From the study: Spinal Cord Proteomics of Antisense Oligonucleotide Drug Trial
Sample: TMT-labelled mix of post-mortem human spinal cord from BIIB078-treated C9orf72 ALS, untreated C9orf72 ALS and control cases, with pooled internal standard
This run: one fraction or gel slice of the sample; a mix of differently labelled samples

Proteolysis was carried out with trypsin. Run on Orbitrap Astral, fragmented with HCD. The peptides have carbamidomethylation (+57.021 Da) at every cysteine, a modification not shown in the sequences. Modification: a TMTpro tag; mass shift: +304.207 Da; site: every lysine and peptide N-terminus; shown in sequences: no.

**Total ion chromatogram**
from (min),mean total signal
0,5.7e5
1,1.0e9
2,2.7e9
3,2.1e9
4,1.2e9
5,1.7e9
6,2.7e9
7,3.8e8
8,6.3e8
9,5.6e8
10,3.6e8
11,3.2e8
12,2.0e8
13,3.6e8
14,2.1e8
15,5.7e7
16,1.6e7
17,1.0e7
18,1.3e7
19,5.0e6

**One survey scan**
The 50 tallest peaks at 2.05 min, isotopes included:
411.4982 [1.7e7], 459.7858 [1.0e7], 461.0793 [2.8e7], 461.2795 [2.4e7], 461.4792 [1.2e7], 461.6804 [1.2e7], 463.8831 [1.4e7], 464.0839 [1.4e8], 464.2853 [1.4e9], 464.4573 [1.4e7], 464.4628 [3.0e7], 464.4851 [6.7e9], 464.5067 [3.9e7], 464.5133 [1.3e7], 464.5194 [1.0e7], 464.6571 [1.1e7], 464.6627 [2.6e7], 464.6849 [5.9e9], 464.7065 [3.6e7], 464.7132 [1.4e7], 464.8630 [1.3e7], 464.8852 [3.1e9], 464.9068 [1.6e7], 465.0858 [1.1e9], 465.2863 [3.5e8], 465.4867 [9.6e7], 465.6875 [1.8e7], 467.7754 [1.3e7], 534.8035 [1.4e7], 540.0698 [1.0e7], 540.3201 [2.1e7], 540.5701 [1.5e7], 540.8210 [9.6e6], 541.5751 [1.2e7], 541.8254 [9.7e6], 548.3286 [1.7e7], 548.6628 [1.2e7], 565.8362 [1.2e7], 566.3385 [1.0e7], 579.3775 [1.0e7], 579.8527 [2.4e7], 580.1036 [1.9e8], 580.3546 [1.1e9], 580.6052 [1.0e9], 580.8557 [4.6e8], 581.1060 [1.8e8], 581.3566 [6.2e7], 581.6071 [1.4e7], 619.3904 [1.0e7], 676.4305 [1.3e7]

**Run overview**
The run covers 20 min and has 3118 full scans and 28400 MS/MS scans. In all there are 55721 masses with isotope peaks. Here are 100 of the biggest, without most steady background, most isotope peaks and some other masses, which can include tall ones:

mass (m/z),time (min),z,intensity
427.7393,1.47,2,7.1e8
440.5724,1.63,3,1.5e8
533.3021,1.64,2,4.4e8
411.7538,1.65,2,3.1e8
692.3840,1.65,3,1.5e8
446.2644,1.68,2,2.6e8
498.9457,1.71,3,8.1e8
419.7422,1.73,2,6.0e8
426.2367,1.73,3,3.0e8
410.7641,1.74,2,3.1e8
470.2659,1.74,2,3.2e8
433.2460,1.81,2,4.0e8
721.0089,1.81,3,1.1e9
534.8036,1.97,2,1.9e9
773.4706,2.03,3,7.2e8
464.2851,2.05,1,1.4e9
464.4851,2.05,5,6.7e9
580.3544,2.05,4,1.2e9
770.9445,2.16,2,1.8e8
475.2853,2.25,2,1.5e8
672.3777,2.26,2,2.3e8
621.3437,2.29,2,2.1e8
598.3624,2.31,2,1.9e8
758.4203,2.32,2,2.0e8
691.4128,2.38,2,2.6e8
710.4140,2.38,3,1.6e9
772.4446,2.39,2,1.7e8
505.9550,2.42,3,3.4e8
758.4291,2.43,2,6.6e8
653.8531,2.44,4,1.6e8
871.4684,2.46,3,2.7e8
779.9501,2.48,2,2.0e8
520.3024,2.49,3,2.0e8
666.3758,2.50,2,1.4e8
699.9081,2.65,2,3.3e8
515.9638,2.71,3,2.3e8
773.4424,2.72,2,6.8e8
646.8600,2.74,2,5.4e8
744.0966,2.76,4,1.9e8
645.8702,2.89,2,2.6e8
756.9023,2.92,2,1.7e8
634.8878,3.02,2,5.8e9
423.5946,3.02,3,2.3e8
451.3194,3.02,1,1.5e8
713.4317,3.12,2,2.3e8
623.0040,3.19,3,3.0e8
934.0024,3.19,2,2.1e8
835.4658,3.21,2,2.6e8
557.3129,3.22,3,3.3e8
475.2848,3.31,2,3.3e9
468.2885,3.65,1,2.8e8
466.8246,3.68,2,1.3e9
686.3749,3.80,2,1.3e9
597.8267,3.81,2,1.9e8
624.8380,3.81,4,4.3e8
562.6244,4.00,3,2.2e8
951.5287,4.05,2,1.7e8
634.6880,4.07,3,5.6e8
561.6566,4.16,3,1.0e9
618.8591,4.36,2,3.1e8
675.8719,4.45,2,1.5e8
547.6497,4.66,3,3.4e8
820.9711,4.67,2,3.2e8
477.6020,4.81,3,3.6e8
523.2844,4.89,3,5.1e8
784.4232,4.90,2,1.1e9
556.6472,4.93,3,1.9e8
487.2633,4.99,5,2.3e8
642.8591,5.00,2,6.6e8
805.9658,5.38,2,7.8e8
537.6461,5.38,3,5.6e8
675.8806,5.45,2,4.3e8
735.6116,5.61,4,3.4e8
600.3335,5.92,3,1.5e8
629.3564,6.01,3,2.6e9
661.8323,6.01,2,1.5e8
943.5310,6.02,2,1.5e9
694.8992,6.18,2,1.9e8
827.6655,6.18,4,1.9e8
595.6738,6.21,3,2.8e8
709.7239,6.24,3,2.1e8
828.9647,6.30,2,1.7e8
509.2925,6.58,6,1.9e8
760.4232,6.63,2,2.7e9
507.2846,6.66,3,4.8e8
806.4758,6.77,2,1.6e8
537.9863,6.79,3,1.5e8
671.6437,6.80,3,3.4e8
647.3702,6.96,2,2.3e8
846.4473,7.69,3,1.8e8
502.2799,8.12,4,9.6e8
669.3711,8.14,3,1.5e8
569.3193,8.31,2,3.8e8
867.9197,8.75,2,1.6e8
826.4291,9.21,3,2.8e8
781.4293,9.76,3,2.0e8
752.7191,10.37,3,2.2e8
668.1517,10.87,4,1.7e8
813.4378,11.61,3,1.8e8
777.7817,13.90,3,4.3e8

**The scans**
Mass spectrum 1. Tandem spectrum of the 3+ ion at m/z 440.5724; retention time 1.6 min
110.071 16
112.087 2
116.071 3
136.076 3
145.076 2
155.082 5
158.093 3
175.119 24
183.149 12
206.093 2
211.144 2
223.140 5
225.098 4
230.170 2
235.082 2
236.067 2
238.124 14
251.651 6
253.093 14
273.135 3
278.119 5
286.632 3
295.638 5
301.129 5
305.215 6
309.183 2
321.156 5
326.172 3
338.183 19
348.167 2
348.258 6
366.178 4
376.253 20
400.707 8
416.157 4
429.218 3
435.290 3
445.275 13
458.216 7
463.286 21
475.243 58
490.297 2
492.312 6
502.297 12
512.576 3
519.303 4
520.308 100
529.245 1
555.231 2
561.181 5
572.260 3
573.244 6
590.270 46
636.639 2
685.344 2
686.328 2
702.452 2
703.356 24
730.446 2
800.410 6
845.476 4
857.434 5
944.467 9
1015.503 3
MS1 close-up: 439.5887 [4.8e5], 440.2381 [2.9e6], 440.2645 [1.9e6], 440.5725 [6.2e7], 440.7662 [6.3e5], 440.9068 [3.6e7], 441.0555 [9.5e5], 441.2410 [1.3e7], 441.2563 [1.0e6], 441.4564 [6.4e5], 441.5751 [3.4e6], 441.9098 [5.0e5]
Leading candidate: ASGPIDHYR (very strong, 99%)
From: Tenascin-R (TNR, Q92752)
Matched peaks: y1 = 175.119, y2 = 338.183, y3 = 475.243, y3 2+ = 238.124, y4 = 590.270, y4 2+ = 295.638, y5 = 703.356, y6 = 800.410, y6 2+ = 400.707, y7 = 857.434, y7 2+ = 429.218, y8 = 944.467, b1 = 376.253, b2 = 463.286, b3 = 520.308, b5 = 730.446, b6 = 845.476, y1-NH3 = 158.093, y2-NH3 = 321.156, y3-NH3 = 458.216, y4-H2O = 572.260, y4-NH3 = 573.244, y4-H2O 2+ = 286.632, y5-H2O = 685.344, y5-NH3 = 686.328, b2-H2O = 445.275, b3-H2O = 502.297, a1 = 348.258, a2 = 435.290, a3 = 492.312, a5 = 702.452, internal GP = 155.082, internal PI-CO = 183.149, internal PI = 211.144, internal DH-CO = 225.098, internal DH = 253.093, internal HY-CO = 273.135, internal HY = 301.129, internal PID = 326.172, internal IDH = 366.178, internal DHY = 416.157, internal IDHY = 529.245, immonium H = 110.071, immonium R-NH3 = 112.087, immonium Y = 136.076, cleaved tag = 305.215

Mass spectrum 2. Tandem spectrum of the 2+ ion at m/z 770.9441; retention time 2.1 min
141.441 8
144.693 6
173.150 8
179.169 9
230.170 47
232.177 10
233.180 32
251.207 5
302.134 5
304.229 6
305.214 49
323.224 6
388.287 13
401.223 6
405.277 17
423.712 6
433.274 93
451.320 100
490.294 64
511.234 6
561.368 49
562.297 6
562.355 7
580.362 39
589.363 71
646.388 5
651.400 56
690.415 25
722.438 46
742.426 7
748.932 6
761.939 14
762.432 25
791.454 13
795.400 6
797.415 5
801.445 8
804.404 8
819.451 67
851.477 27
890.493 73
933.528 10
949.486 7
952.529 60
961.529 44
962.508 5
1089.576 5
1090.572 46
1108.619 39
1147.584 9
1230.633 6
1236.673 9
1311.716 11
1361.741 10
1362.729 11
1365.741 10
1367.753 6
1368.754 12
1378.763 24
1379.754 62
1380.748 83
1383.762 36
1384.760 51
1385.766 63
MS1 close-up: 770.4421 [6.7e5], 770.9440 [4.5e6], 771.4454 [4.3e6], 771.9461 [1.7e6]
Leading candidate: QGVTEAAEK (very strong, 99%)
From: Gamma-synuclein (SNCG, O76070) (or a close relative)
Matched peaks: y1 = 451.320, y2 = 580.362, y3 = 651.400, y4 = 722.438, y5 = 851.477, y6 = 952.529, y8 = 1108.619, b1 = 433.274, b2 = 490.294, b3 = 589.363, b4 = 690.415, b5 = 819.451, b6 = 890.493, b7 = 961.529, b8 = 1090.572, y2-H2O = 562.355, b5-H2O = 801.445, a1 = 405.277, a3 = 561.368, a5 = 791.454, a7 = 933.528, precursor-H2O 2+ = 761.939, precursor-NH3 2+ = 762.432, internal TEA = 302.134, cleaved tag = 305.214

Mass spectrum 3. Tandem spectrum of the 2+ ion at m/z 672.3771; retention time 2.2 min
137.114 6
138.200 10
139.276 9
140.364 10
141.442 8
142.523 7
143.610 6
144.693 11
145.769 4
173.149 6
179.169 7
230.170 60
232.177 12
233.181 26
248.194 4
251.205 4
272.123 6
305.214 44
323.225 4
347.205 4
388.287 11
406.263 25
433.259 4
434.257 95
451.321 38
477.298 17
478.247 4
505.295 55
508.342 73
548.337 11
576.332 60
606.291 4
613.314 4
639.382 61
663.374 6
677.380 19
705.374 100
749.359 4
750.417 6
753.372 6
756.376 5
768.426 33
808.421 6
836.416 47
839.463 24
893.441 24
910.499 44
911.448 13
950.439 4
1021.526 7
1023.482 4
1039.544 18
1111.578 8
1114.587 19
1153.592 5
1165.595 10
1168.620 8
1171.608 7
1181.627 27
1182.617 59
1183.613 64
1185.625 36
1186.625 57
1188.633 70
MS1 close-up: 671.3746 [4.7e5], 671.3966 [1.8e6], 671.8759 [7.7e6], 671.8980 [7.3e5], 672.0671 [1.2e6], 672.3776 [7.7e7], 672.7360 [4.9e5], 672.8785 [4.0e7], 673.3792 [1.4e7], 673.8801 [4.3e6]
Leading candidate: EAAEMGK (very strong, 99%)
From: Elongation factor 1-alpha 1 (EEF1A1, P68104) (or a close relative)
Matched peaks: y1 = 451.321, y2 = 508.342, y3 = 639.382, y4 = 768.426, y5 = 839.463, y6 = 910.499, b1 = 434.257, b2 = 505.295, b3 = 576.332, b4 = 705.374, b5 = 836.416, b6 = 893.441, y4-H2O = 750.417, a1 = 406.263, a2 = 477.298, a3 = 548.337, a4 = 677.380, a5 = 808.421, precursor-H2O 2+ = 663.374, internal AAE = 272.123, cleaved tag = 305.214

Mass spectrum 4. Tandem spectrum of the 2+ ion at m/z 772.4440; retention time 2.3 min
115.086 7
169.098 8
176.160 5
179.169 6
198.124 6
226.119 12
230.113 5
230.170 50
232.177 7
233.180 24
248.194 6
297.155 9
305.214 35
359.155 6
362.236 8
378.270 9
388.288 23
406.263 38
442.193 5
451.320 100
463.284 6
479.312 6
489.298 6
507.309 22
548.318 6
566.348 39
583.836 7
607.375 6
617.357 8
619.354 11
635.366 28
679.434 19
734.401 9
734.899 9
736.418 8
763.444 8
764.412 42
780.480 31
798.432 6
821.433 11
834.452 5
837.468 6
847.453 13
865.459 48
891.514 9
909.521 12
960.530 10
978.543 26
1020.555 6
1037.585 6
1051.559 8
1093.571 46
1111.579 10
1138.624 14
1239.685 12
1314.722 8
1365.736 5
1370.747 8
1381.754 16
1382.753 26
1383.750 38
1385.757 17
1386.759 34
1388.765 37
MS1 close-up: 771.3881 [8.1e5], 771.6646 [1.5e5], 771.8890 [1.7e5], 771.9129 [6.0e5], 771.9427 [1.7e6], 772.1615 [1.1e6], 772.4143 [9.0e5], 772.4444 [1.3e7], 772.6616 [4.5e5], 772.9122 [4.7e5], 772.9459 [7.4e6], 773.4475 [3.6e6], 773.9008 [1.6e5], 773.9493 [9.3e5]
Leading candidate: TTQETIDK (very strong, 99%)
From: Adipogenesis regulatory factor (ADIRF, Q15847)
Matched peaks: y1 = 451.320, y2 = 566.348, y3 = 679.434, y4 = 780.480, y5 = 909.521, y6 = 1037.585, y7 = 1138.624, b1 = 406.263, b2 = 507.309, b3 = 635.366, b4 = 764.412, b5 = 865.459, b6 = 978.543, b7 = 1093.571, y5-H2O = 891.514, y6-NH3 = 1020.555, b2-H2O = 489.298, b3-H2O = 617.357, b5-H2O = 847.453, b6-H2O = 960.530, a1 = 378.270, a2 = 479.312, a3 = 607.375, a4 = 736.418, a5 = 837.468, precursor-H2O 2+ = 763.444, internal TQ = 230.113, internal TQE = 359.155, cleaved tag = 305.214

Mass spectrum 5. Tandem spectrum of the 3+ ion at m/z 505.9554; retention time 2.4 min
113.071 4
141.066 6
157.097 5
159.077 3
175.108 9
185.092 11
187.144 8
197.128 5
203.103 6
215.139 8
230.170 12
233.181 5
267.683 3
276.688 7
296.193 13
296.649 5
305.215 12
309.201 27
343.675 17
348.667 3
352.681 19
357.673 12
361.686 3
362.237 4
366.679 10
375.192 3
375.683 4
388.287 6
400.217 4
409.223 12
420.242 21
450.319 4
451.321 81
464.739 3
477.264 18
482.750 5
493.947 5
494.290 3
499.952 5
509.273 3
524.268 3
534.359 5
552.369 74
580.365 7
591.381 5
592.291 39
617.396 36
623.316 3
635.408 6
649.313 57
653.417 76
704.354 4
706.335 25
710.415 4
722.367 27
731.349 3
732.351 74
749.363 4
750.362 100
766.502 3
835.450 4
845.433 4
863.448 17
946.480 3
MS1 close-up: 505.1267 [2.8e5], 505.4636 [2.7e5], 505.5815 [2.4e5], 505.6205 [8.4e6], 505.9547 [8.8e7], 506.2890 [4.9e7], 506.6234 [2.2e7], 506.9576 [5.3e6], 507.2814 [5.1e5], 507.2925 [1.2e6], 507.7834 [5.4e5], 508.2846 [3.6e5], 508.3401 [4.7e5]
Leading candidate: DGDGTITTK (very strong, 99%)
From: Calmodulin-1 (CALM1, P0DP23)
Matched peaks: y1 = 451.321, y2 = 552.369, y2 2+ = 276.688, y3 = 653.417, y4 = 766.502, b1 = 420.242, b2 = 477.264, b3 = 592.291, b4 = 649.313, b5 = 750.362, b6 = 863.448, y2-H2O = 534.359, y2-H2O 2+ = 267.683, y3-H2O = 635.408, b5-H2O = 732.351, b6-H2O = 845.433, b7-H2O = 946.480, a5 = 722.367, a6 = 835.450, precursor-H2O 3+ = 499.952, internal GT-H2O = 141.066, internal GT = 159.077, internal TT-CO = 175.108, internal TT-H2O = 185.092, internal TI-CO = 187.144, internal TI-H2O = 197.128, internal TT = 203.103, internal TI = 215.139, cleaved tag = 305.215

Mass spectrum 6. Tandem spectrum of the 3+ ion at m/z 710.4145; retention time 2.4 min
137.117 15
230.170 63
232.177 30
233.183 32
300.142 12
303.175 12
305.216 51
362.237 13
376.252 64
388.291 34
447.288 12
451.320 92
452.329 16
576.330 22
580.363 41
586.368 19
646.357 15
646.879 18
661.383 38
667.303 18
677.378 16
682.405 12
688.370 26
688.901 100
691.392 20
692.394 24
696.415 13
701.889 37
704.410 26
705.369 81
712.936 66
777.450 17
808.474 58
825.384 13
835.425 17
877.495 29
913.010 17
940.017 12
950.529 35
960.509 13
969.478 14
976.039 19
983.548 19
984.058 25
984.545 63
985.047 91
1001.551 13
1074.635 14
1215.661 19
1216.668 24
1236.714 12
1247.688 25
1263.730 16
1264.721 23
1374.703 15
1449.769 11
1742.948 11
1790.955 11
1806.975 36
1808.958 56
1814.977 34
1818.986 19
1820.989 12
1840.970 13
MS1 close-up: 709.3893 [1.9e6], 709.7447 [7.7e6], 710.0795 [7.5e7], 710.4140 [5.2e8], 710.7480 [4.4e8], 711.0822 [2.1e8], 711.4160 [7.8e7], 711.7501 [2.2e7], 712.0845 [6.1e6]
Leading candidate: AAEEPSKVEEK (very strong, 99%)
From: Myristoylated alanine-rich C-kinase substrate (MARCKS, P29966)
Matched peaks: y1 = 451.320, y2 = 580.363, y4 = 808.474, y7 2+ = 712.936, y8 2+ = 777.450, y10 2+ = 877.495, b1 = 376.252, b2 = 447.288, b3 = 576.330, b4 = 705.369, b7 2+ = 661.383, y3-H2O = 691.392, a4 = 677.378, precursor-H2O 3+ = 704.410, cleaved tag = 305.216

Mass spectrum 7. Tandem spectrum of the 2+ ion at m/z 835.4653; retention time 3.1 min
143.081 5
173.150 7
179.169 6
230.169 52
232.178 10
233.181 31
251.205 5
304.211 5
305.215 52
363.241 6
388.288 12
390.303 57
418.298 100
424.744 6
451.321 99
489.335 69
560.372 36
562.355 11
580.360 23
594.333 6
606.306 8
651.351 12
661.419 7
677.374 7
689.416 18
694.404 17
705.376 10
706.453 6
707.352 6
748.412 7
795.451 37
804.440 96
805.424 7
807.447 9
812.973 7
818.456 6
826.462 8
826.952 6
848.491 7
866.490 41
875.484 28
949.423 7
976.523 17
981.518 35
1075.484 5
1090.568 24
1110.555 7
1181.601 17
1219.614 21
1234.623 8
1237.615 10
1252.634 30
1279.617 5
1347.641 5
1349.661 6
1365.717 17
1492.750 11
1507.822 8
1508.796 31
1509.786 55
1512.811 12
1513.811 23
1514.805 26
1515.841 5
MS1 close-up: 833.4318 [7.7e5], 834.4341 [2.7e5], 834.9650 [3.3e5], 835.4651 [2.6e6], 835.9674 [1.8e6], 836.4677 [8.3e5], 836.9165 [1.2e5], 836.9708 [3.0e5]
Leading candidate: LAAEDATNEK (very strong, 99%)
From: Neurofilament light polypeptide (NEFL, P07196)
Matched peaks: y1 = 451.321, y2 = 580.360, y3 = 694.404, y4 = 795.451, y5 = 866.490, y6 = 981.518, y7 = 1110.555, y8 = 1181.601, y9 = 1252.634, b1 = 418.298, b2 = 489.335, b3 = 560.372, b4 = 689.416, b5 = 804.440, b6 = 875.484, b7 = 976.523, b8 = 1090.568, b9 = 1219.614, y2-H2O = 562.355, y3-NH3 = 677.374, y5-H2O 2+ = 424.744, y9-H2O = 1234.623, a1 = 390.303, a4 = 661.419, precursor-H2O 2+ = 826.462, precursor-NH3 2+ = 826.952, internal AA = 143.081, cleaved tag = 305.215

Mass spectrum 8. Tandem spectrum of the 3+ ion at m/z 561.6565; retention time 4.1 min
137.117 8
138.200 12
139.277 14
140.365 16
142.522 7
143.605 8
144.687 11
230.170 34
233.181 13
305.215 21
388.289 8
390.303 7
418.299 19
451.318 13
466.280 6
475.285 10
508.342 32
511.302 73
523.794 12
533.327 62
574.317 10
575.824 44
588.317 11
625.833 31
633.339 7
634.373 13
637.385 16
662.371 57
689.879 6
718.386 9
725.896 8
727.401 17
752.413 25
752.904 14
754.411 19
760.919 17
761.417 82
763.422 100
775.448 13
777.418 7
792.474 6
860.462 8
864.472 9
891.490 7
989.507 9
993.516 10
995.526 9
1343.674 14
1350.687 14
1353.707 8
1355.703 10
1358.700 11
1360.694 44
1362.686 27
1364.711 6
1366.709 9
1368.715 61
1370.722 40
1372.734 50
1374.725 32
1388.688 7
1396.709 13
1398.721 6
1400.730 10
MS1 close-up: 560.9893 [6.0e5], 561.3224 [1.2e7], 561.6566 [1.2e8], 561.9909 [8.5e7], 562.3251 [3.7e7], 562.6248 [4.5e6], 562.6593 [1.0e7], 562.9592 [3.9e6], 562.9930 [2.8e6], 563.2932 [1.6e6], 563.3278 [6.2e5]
Leading candidate: LDELRDEGK (very strong, 99%)
From: Albumin (ALB, P02768)
Matched peaks: y1 = 451.318, y2 = 508.342, y3 = 637.385, y4 = 752.413, y6 2+ = 511.302, y7 2+ = 575.824, y8 2+ = 633.339, b1 = 418.299, b2 = 533.327, b3 = 662.371, b4 = 775.448, b5 2+ = 466.280, b6 2+ = 523.794, b7 2+ = 588.317, y5-NH3 = 891.490, a1 = 390.303, a3 = 634.373, cleaved tag = 305.215

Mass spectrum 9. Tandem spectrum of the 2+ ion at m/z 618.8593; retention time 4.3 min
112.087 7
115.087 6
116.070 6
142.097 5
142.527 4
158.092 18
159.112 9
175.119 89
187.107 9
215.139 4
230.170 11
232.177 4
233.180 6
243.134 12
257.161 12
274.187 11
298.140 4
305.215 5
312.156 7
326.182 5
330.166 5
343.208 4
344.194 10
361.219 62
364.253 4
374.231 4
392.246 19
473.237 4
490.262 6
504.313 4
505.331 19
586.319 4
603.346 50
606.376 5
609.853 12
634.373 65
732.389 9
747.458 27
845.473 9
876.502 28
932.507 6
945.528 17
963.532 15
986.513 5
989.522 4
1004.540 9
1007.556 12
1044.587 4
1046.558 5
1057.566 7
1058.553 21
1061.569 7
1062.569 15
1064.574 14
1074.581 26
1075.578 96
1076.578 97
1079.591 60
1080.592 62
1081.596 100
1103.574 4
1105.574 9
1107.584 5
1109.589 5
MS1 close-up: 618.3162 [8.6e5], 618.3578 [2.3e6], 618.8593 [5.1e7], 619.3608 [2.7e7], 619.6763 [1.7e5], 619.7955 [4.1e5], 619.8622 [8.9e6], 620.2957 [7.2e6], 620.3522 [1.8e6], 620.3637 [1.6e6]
Leading candidate: SIELESVR (very strong, 99%)
From: Neurofilament medium polypeptide (NEFM, P07197)
Matched peaks: y1 = 175.119, y2 = 274.187, y3 = 361.219, y4 = 490.262, y5 = 603.346, y6 = 732.389, y7 = 845.473, b1 = 392.246, b2 = 505.331, b3 = 634.373, b4 = 747.458, b5 = 876.502, b6 = 963.532, y1-NH3 = 158.092, y2-NH3 = 257.161, y3-H2O = 343.208, y3-NH3 = 344.194, y4-NH3 = 473.237, y5-NH3 = 586.319, b6-H2O = 945.528, b7-H2O = 1044.587, a1 = 364.253, a3 = 606.376, precursor-H2O 2+ = 609.853, internal SV-CO = 159.112, internal SV = 187.107, internal IE-CO = 215.139, internal IE = 243.134, internal LES-H2O = 312.156, internal LES = 330.166, immonium R-NH3 = 112.087, cleaved tag = 305.215

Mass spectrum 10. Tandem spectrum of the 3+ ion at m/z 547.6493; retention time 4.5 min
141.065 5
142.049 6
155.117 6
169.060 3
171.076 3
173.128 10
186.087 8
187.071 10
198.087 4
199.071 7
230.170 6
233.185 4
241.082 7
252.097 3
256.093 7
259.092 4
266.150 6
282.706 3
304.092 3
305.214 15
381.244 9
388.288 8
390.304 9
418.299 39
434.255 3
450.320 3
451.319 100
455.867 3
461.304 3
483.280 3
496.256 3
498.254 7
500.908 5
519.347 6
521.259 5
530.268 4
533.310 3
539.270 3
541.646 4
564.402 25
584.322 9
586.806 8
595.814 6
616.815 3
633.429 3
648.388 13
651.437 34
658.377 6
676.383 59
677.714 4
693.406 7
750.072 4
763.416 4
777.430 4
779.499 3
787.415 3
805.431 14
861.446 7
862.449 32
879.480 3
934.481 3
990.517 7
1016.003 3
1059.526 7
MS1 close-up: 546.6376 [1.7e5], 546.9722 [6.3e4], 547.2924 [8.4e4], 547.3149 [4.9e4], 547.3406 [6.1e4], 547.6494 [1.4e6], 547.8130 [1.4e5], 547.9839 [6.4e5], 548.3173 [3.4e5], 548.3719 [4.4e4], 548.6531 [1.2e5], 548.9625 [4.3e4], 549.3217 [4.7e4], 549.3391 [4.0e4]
Leading candidate: LEEEGQSLK (very strong, 99%)
From: Glial fibrillary acidic protein (GFAP, P14136)
Matched peaks: y1 = 451.319, y2 = 564.402, y2 2+ = 282.706, y3 = 651.437, y4 = 779.499, y6 2+ = 483.280, b1 = 418.299, b3 = 676.383, b4 = 805.431, b5 = 862.449, b6 = 990.517, y3-H2O = 633.429, y4-H2O 2+ = 381.244, b3-H2O = 658.377, b4-H2O = 787.415, b7-H2O = 1059.526, a1 = 390.304, a2 = 519.347, a3 = 648.388, a4 = 777.430, precursor-H2O 3+ = 541.646, internal EG-H2O = 169.060, internal GQ = 186.087, internal EG = 187.071, internal EE-H2O = 241.082, internal EE = 259.092, cleaved tag = 305.214

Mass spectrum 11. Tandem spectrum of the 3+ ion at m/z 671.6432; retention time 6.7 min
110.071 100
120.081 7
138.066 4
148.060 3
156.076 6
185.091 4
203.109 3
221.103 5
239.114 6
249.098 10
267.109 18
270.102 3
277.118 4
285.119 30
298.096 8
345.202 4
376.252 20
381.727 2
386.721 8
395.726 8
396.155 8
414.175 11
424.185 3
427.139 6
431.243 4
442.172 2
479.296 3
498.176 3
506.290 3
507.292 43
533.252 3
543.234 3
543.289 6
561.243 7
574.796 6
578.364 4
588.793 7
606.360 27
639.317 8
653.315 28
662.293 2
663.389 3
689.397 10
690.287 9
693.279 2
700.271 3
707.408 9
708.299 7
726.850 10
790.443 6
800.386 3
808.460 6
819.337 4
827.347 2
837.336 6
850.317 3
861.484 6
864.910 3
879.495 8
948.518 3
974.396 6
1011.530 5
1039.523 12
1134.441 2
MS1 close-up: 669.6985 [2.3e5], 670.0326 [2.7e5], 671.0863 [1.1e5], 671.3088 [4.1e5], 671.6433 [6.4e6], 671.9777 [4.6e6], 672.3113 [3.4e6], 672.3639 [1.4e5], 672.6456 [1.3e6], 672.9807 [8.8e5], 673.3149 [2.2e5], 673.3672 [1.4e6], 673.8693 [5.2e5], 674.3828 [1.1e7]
Leading candidate: AMVTTACHEFFEHE (very strong, 99%)
From: Protein S100-B (S100B, P04271)
Matched peaks: y1 = 148.060, y2 = 285.119, y5 = 708.299, y6 = 837.336, y7 = 974.396, y8 = 1134.441, y13 2+ = 819.337, b1 = 376.252, b2 = 507.292, b3 = 606.360, b4 = 707.408, b5 = 808.460, b6 = 879.495, b7 = 1039.523, b8 2+ = 588.793, b9 2+ = 653.315, b10 2+ = 726.850, b11 2+ = 800.386, b12 2+ = 864.910, y2-H2O = 267.109, y3-H2O = 396.155, y5-H2O = 690.287, b4-H2O = 689.397, b5-H2O = 790.443, b6-H2O = 861.484, a2 = 479.296, a3 = 578.364, a7 = 1011.530, internal CH-CO = 270.102, internal EF = 277.118, internal CH = 298.096, internal HEF = 414.175, internal EFF = 424.185, internal CHE = 427.139, internal ACHE = 498.176, internal HEFF = 561.243, immonium H = 110.071, immonium F = 120.081

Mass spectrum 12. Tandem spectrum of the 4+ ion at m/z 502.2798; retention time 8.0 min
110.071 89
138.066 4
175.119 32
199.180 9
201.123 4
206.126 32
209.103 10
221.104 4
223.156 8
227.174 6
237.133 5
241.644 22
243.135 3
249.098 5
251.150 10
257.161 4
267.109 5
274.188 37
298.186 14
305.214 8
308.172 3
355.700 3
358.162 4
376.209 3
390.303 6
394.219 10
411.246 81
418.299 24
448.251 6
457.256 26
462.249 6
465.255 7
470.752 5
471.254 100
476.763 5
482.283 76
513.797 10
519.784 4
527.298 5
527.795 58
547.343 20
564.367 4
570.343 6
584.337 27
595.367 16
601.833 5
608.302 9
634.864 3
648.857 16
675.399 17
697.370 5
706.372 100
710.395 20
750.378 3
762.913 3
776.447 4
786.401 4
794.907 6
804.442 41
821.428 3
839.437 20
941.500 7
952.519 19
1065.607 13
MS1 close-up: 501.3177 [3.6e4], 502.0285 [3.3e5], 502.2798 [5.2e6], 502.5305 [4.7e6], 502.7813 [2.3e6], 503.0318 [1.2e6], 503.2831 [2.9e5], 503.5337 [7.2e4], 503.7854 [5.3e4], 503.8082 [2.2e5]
Leading candidate: LEQEHLLEDIAHVR (very strong, 99%)
From: Neurofilament heavy polypeptide (NEFH, P12036)
Matched peaks: y1 = 175.119, y2 = 274.188, y3 = 411.246, y3 2+ = 206.126, y4 = 482.283, y4 2+ = 241.644, y5 = 595.367, y5 2+ = 298.186, y6 = 710.395, y6 2+ = 355.700, y7 = 839.437, y8 = 952.519, y8 2+ = 476.763, y9 = 1065.607, y10 2+ = 601.833, y13 2+ = 794.907, b1 = 418.299, b2 = 547.343, b3 = 675.399, b4 = 804.442, b5 = 941.500, b5 2+ = 471.254, b6 2+ = 527.795, b7 2+ = 584.337, b8 2+ = 648.857, b9 2+ = 706.372, b10 2+ = 762.913, y2-NH3 = 257.161, y3-NH3 = 394.219, y4-NH3 = 465.255, y7-H2O = 821.428, y13-NH3 2+ = 786.401, b5-H2O 2+ = 462.249, b9-H2O 2+ = 697.370, a1 = 390.303, a4 = 776.447, internal LL-CO = 199.180, internal AH = 209.103, internal HL-CO = 223.156, internal LL = 227.174, internal HV = 237.133, internal LE = 243.135, internal EH-H2O = 249.098, internal HL = 251.150, internal EH = 267.109, internal AHV = 308.172, internal LED = 358.162, immonium H = 110.071, cleaved tag = 305.214

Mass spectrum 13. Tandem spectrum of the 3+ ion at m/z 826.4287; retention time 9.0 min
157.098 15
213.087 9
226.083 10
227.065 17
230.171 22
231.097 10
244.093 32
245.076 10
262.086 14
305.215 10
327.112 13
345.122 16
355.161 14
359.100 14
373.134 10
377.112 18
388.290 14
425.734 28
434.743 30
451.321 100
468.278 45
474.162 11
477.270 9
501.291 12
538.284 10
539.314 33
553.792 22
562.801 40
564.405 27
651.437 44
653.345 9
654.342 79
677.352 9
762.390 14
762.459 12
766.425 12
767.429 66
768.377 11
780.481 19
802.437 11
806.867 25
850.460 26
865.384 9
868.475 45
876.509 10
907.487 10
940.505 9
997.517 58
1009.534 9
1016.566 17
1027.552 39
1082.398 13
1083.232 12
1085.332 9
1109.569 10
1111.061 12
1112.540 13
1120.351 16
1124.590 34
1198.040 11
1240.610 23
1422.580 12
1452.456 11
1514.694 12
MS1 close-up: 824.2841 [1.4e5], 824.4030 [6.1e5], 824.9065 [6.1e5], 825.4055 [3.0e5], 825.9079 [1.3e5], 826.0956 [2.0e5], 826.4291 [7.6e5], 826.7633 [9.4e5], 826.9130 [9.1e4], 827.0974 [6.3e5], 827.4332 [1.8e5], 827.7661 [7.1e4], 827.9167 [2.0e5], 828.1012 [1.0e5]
Leading candidate: YADLTEDQLPSCESLK (very strong, 99%)
From: Phosphoglycerate mutase 1 (PGAM1, P18669)
Matched peaks: y1 = 451.321, y2 = 564.405, y3 = 651.437, y4 = 780.481, y5 = 940.505, y6 = 1027.552, y7 = 1124.590, y7 2+ = 562.801, b1 = 468.278, b2 = 539.314, b3 = 654.342, b4 = 767.429, b5 = 868.475, b6 = 997.517, b7 = 1112.540, b8 = 1240.610, y4-H2O = 762.459, y6-H2O = 1009.534, y7-H2O 2+ = 553.792, b5-H2O = 850.460, internal TE-H2O = 213.087, internal ED-H2O = 227.065, internal TE = 231.097, internal DQ = 244.093, internal ED = 245.076, internal PSC-H2O = 327.112, internal PSC = 345.122, internal SCE-H2O = 359.100, internal EDQ = 373.134, internal SCE = 377.112, cleaved tag = 305.215

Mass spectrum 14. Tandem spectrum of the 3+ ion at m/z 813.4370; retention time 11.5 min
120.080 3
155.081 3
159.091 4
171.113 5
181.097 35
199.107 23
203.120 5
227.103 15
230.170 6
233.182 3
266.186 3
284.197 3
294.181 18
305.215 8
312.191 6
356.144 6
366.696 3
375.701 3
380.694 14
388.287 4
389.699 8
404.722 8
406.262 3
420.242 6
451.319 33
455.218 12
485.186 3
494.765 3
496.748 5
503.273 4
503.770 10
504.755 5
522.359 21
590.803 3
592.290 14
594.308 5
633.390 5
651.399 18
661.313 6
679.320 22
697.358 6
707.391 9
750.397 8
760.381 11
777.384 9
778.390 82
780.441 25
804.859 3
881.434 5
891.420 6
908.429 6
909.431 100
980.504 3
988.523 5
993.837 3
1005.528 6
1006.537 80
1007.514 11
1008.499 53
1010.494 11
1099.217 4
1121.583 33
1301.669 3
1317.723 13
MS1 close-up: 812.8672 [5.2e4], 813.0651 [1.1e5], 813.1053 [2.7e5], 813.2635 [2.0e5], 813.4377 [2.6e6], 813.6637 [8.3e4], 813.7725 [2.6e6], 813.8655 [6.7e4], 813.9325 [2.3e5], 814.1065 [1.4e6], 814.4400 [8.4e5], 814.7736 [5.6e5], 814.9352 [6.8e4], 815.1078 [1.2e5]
Leading candidate: DGDSVMVLPTIPEEEAK (very strong, 99%)
From: Peroxiredoxin-6 (PRDX6, P30041)
Matched peaks: y1 = 451.319, y2 = 522.359, y3 = 651.399, y4 = 780.441, y6 = 1006.537, y6 2+ = 503.770, y9 = 1317.723, b1 = 420.242, b3 = 592.290, b4 = 679.320, b5 = 778.390, b6 = 909.431, b7 = 1008.499, b8 = 1121.583, y3-H2O = 633.390, y6-H2O = 988.523, y6-H2O 2+ = 494.765, y10-NH3 2+ = 707.391, b4-H2O = 661.313, b5-H2O = 760.381, b6-H2O = 891.420, b10-H2O = 1301.669, a5 = 750.397, a6 = 881.434, a7 = 980.504, internal PT-CO = 171.113, internal PT-H2O = 181.097, internal PT = 199.107, internal PE = 227.103, internal LPT-H2O = 294.181, internal LPT = 312.191, internal PEE = 356.144, internal PEEE = 485.186, cleaved tag = 305.215

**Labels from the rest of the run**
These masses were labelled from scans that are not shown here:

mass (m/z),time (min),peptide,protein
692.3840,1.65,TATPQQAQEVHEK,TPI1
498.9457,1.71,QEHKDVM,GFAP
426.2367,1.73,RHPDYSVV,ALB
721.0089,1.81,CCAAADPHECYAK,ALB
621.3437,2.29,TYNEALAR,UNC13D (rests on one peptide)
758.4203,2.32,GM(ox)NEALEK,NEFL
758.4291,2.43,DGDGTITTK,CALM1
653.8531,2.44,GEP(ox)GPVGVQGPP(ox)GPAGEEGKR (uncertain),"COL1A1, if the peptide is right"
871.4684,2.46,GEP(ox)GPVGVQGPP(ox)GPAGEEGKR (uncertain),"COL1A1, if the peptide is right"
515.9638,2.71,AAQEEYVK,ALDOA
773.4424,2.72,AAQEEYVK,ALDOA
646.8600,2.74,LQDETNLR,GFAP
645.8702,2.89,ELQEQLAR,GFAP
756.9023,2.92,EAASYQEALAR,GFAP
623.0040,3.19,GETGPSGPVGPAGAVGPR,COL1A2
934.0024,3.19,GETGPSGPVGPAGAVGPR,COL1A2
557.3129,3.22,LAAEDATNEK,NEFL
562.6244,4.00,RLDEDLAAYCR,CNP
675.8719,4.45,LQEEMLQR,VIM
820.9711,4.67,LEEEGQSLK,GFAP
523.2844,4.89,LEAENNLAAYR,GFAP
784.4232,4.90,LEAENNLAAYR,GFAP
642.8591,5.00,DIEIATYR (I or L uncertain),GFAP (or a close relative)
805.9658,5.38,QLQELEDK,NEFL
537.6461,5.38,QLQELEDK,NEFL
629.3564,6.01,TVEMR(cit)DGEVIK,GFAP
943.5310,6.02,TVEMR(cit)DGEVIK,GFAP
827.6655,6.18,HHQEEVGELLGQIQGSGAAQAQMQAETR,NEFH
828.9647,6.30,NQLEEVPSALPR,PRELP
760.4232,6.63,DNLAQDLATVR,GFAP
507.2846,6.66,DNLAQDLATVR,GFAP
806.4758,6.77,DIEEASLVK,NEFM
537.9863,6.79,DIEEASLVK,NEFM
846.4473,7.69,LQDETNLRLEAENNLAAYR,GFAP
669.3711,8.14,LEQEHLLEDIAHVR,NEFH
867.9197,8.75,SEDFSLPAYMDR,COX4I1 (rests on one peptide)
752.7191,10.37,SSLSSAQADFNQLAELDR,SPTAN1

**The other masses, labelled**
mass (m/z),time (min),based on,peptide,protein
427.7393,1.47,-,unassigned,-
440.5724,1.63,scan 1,ASGPIDHYR,TNR
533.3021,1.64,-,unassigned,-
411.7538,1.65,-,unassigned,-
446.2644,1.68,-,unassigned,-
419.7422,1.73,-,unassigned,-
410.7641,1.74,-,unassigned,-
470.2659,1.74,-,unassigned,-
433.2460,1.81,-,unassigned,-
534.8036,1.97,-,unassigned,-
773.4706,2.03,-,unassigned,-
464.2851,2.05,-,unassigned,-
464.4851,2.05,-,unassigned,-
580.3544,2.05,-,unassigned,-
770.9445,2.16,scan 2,QGVTEAAEK,SNCG (or a close relative)
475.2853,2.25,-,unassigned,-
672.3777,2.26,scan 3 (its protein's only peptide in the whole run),EAAEMGK,EEF1A1 (or a close relative) (rests on one peptide)
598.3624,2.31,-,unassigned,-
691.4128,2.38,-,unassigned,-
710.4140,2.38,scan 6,AAEEPSKVEEK,MARCKS
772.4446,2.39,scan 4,TTQETIDK,ADIRF
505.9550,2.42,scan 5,DGDGTITTK,CALM1
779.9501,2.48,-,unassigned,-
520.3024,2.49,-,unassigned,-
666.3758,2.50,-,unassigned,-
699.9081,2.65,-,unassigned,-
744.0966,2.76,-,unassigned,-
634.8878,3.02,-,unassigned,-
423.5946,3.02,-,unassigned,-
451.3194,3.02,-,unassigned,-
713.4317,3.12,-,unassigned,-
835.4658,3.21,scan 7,LAAEDATNEK,NEFL
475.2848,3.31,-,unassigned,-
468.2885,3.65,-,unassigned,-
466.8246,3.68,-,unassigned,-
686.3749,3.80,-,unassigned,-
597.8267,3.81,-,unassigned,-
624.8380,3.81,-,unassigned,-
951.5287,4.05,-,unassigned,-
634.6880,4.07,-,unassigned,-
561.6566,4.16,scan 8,LDELRDEGK,ALB
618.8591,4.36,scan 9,SIELESVR,NEFM
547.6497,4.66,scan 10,LEEEGQSLK,GFAP
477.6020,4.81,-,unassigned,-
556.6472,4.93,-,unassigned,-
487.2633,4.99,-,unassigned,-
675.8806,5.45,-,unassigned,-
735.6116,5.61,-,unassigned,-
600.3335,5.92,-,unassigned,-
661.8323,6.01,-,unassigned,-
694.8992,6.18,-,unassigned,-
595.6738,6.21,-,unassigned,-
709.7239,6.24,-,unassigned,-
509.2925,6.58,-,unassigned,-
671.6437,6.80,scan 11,AMVTTACHEFFEHE,S100B
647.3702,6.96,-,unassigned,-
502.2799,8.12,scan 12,LEQEHLLEDIAHVR,NEFH
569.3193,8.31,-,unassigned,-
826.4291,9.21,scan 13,YADLTEDQLPSCESLK,PGAM1
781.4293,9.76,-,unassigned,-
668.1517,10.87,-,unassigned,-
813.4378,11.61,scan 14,DGDSVMVLPTIPEEEAK,PRDX6
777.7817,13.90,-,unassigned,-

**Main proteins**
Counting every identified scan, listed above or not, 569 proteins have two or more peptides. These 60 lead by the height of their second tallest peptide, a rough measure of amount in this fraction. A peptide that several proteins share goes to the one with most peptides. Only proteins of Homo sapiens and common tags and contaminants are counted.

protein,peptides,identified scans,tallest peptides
"Glial fibrillary acidic protein (GFAP, P14136)",50,125,2.7e9 2.6e9 1.1e9
"Albumin (ALB, P02768)",21,35,1.1e9 1.0e9 3.0e8
"Neurofilament light polypeptide (NEFL, P07196)",16,33,7.8e8 3.3e8 2.0e8
"Neurofilament heavy polypeptide (NEFH, P12036)",15,41,9.6e8 1.9e8 1.5e7
"Neurofilament medium polypeptide (NEFM, P07197)",24,33,3.1e8 1.6e8 1.2e8
"2',3'-cyclic-nucleotide 3'-phosphodiesterase (CNP, P09543)",14,22,2.2e8 1.4e8 8.8e7
"Protein S100-B (S100B, P04271)",7,11,3.4e8 1.4e8 2.0e7
"Methylmalonate-semialdehyde/malonate-semialdehyde dehydrogenase [acylating], mitochondrial (ALDH6A1, Q02252)",5,10,1.2e8 1.2e8 3.5e7
"Collagen alpha-1(I) chain (COL1A1, P02452)",9,11,1.6e8 9.5e7 8.6e6
"Annexin A5 (ANXA5, P08758)",8,15,1.4e8 9.4e7 1.3e7
"Septin-7 (SEPTIN7, Q16181)",9,17,1.2e8 7.3e7 5.2e7
"Myelin proteolipid protein (PLP1, P60201)",12,30,9.7e7 6.7e7 1.6e7
"Spectrin beta chain, non-erythrocytic 1 (SPTBN1, Q01082)",21,32,6.5e7 6.5e7 5.6e7
"Rab GDP dissociation inhibitor alpha (GDI1, P31150)",5,22,1.3e8 6.0e7 3.5e5
"Alpha-1-antitrypsin (SERPINA1, P01009)",7,15,7.3e7 5.3e7 1.9e7
"Collagen alpha-2(I) chain (COL1A2, P08123)",8,11,3.0e8 4.3e7 6.6e6
"Plectin (PLEC, Q15149)",23,34,4.5e7 4.2e7 1.5e7
"Myristoylated alanine-rich C-kinase substrate (MARCKS, P29966)",7,11,1.6e9 4.2e7 3.1e6
"Clathrin heavy chain 1 (CLTC, Q00610)",14,23,7.4e7 3.9e7 3.0e7
"Glutamate dehydrogenase 1, mitochondrial (GLUD1, P00367)",10,13,4.0e7 3.8e7 9.7e6
"Poly(rC)-binding protein 2 (PCBP2, Q15366)",4,7,5.1e7 3.8e7 8.1e5
"Myosin-9 (MYH9, P35579)",12,18,6.1e7 3.4e7 3.2e7
"Hemoglobin subunit beta (HBB, P68871)",15,18,5.0e7 3.2e7 8.7e6
"Annexin A6 (ANXA6, P08133)",8,11,1.1e8 3.1e7 3.3e6
"Cytoplasmic dynein 1 heavy chain 1 (DYNC1H1, Q14204)",26,33,2.9e7 2.9e7 1.5e7
"Tenascin-R (TNR, Q92752)",5,6,1.5e8 2.8e7 4.7e5
"Spectrin alpha chain, non-erythrocytic 1 (SPTAN1, Q13813)",24,34,2.2e8 2.7e7 1.9e7
"Moesin (MSN, P26038)",10,20,9.6e7 2.4e7 1.7e7
"Band 4.1-like protein 2 (EPB41L2, O43491)",6,10,3.1e7 2.4e7 8.5e6
"Alpha-enolase (ENO1, P06733)",11,16,2.8e7 2.3e7 1.4e7
"Aldo-keto reductase family 1 member B1 (AKR1B1, P15121)",3,8,6.6e7 2.1e7 1.6e6
"Adipogenesis regulatory factor (ADIRF, Q15847)",2,3,1.7e8 2.1e7
"Fructose-bisphosphate aldolase C (ALDOC, P09972)",9,15,3.9e7 2.0e7 5.1e6
"Glycerophosphocholine cholinephosphodiesterase ENPP6 (ENPP6, Q6UWR7)",2,6,1.3e8 2.0e7
"Isocitrate dehydrogenase [NADP], mitochondrial (IDH2, P48735)",2,3,9.1e7 2.0e7
"Hemoglobin subunit alpha (HBA1, P69905)",5,16,5.0e7 1.9e7 3.2e6
"Laminin subunit beta-2 (LAMB2, P55268)",5,5,5.2e7 1.9e7 1.0e7
"Tubulin alpha-1A chain (TUBA1A, Q71U36) (or a close relative)",17,25,4.2e7 1.6e7 7.6e6
"Vimentin (VIM, P08670)",17,24,1.5e8 1.6e7 1.0e7
"Reticulon-4 (RTN4, Q9NQC3)",7,8,2.6e7 1.4e7 6.0e6
"Aconitate hydratase, mitochondrial (ACO2, Q99798)",4,8,8.6e7 1.4e7 8.5e5
"Microtubule-associated protein 4 (MAP4, P27816)",3,3,3.8e7 1.4e7 6.5e6
"Ubiquitin-like modifier-activating enzyme 1 (UBA1, P22314)",6,10,1.7e7 1.3e7 2.9e6
"Keratin, type I cytoskeletal 10 (KRT10, P13645), a common contaminant",4,8,2.0e7 1.2e7 2.7e6
"Filamin-A (FLNA, P21333)",9,11,1.5e7 1.1e7 2.1e6
"Myelin P2 protein (PMP2, P02689)",6,8,8.2e7 1.1e7 6.3e6
"Protein disulfide-isomerase (P4HB, P07237)",4,7,1.3e7 1.1e7 1.8e6
"Phosphatidylethanolamine-binding protein 1 (PEBP1, P30086)",3,3,1.3e7 1.1e7 3.2e6
"Fructose-bisphosphate aldolase A (ALDOA, P04075)",8,11,6.8e8 1.0e7 3.6e6
"A-kinase anchor protein 12 (AKAP12, Q02952)",9,10,5.4e7 1.0e7 5.4e6
"Succinate dehydrogenase [ubiquinone] flavoprotein subunit, mitochondrial (SDHA, P31040)",4,8,3.0e7 1.0e7 3.9e6
"Annexin A1 (ANXA1, P04083)",2,5,8.6e7 9.7e6
"Microtubule-associated protein 1B (MAP1B, P46821)",24,32,6.3e7 9.2e6 3.5e6
"Vesicle-fusing ATPase (NSF, P46459)",5,9,1.5e7 9.2e6 8.1e5
"Sodium/potassium-transporting ATPase subunit alpha-2 (ATP1A2, P50993)",11,16,1.6e7 9.0e6 5.3e6
"Gelsolin (GSN, P06396)",5,5,1.7e7 8.6e6 1.6e5
"Creatine kinase B-type (CKB, P12277)",10,18,8.7e6 7.9e6 5.6e6
"Cofilin-1 (CFL1, P23528)",5,7,1.4e7 7.4e6 1.6e6
"Calnexin (CANX, P27824)",4,5,2.6e7 7.3e6 2.5e6
"Collagen alpha-1(III) chain (COL3A1, P02461)",3,5,7.3e6 7.2e6 1.3e6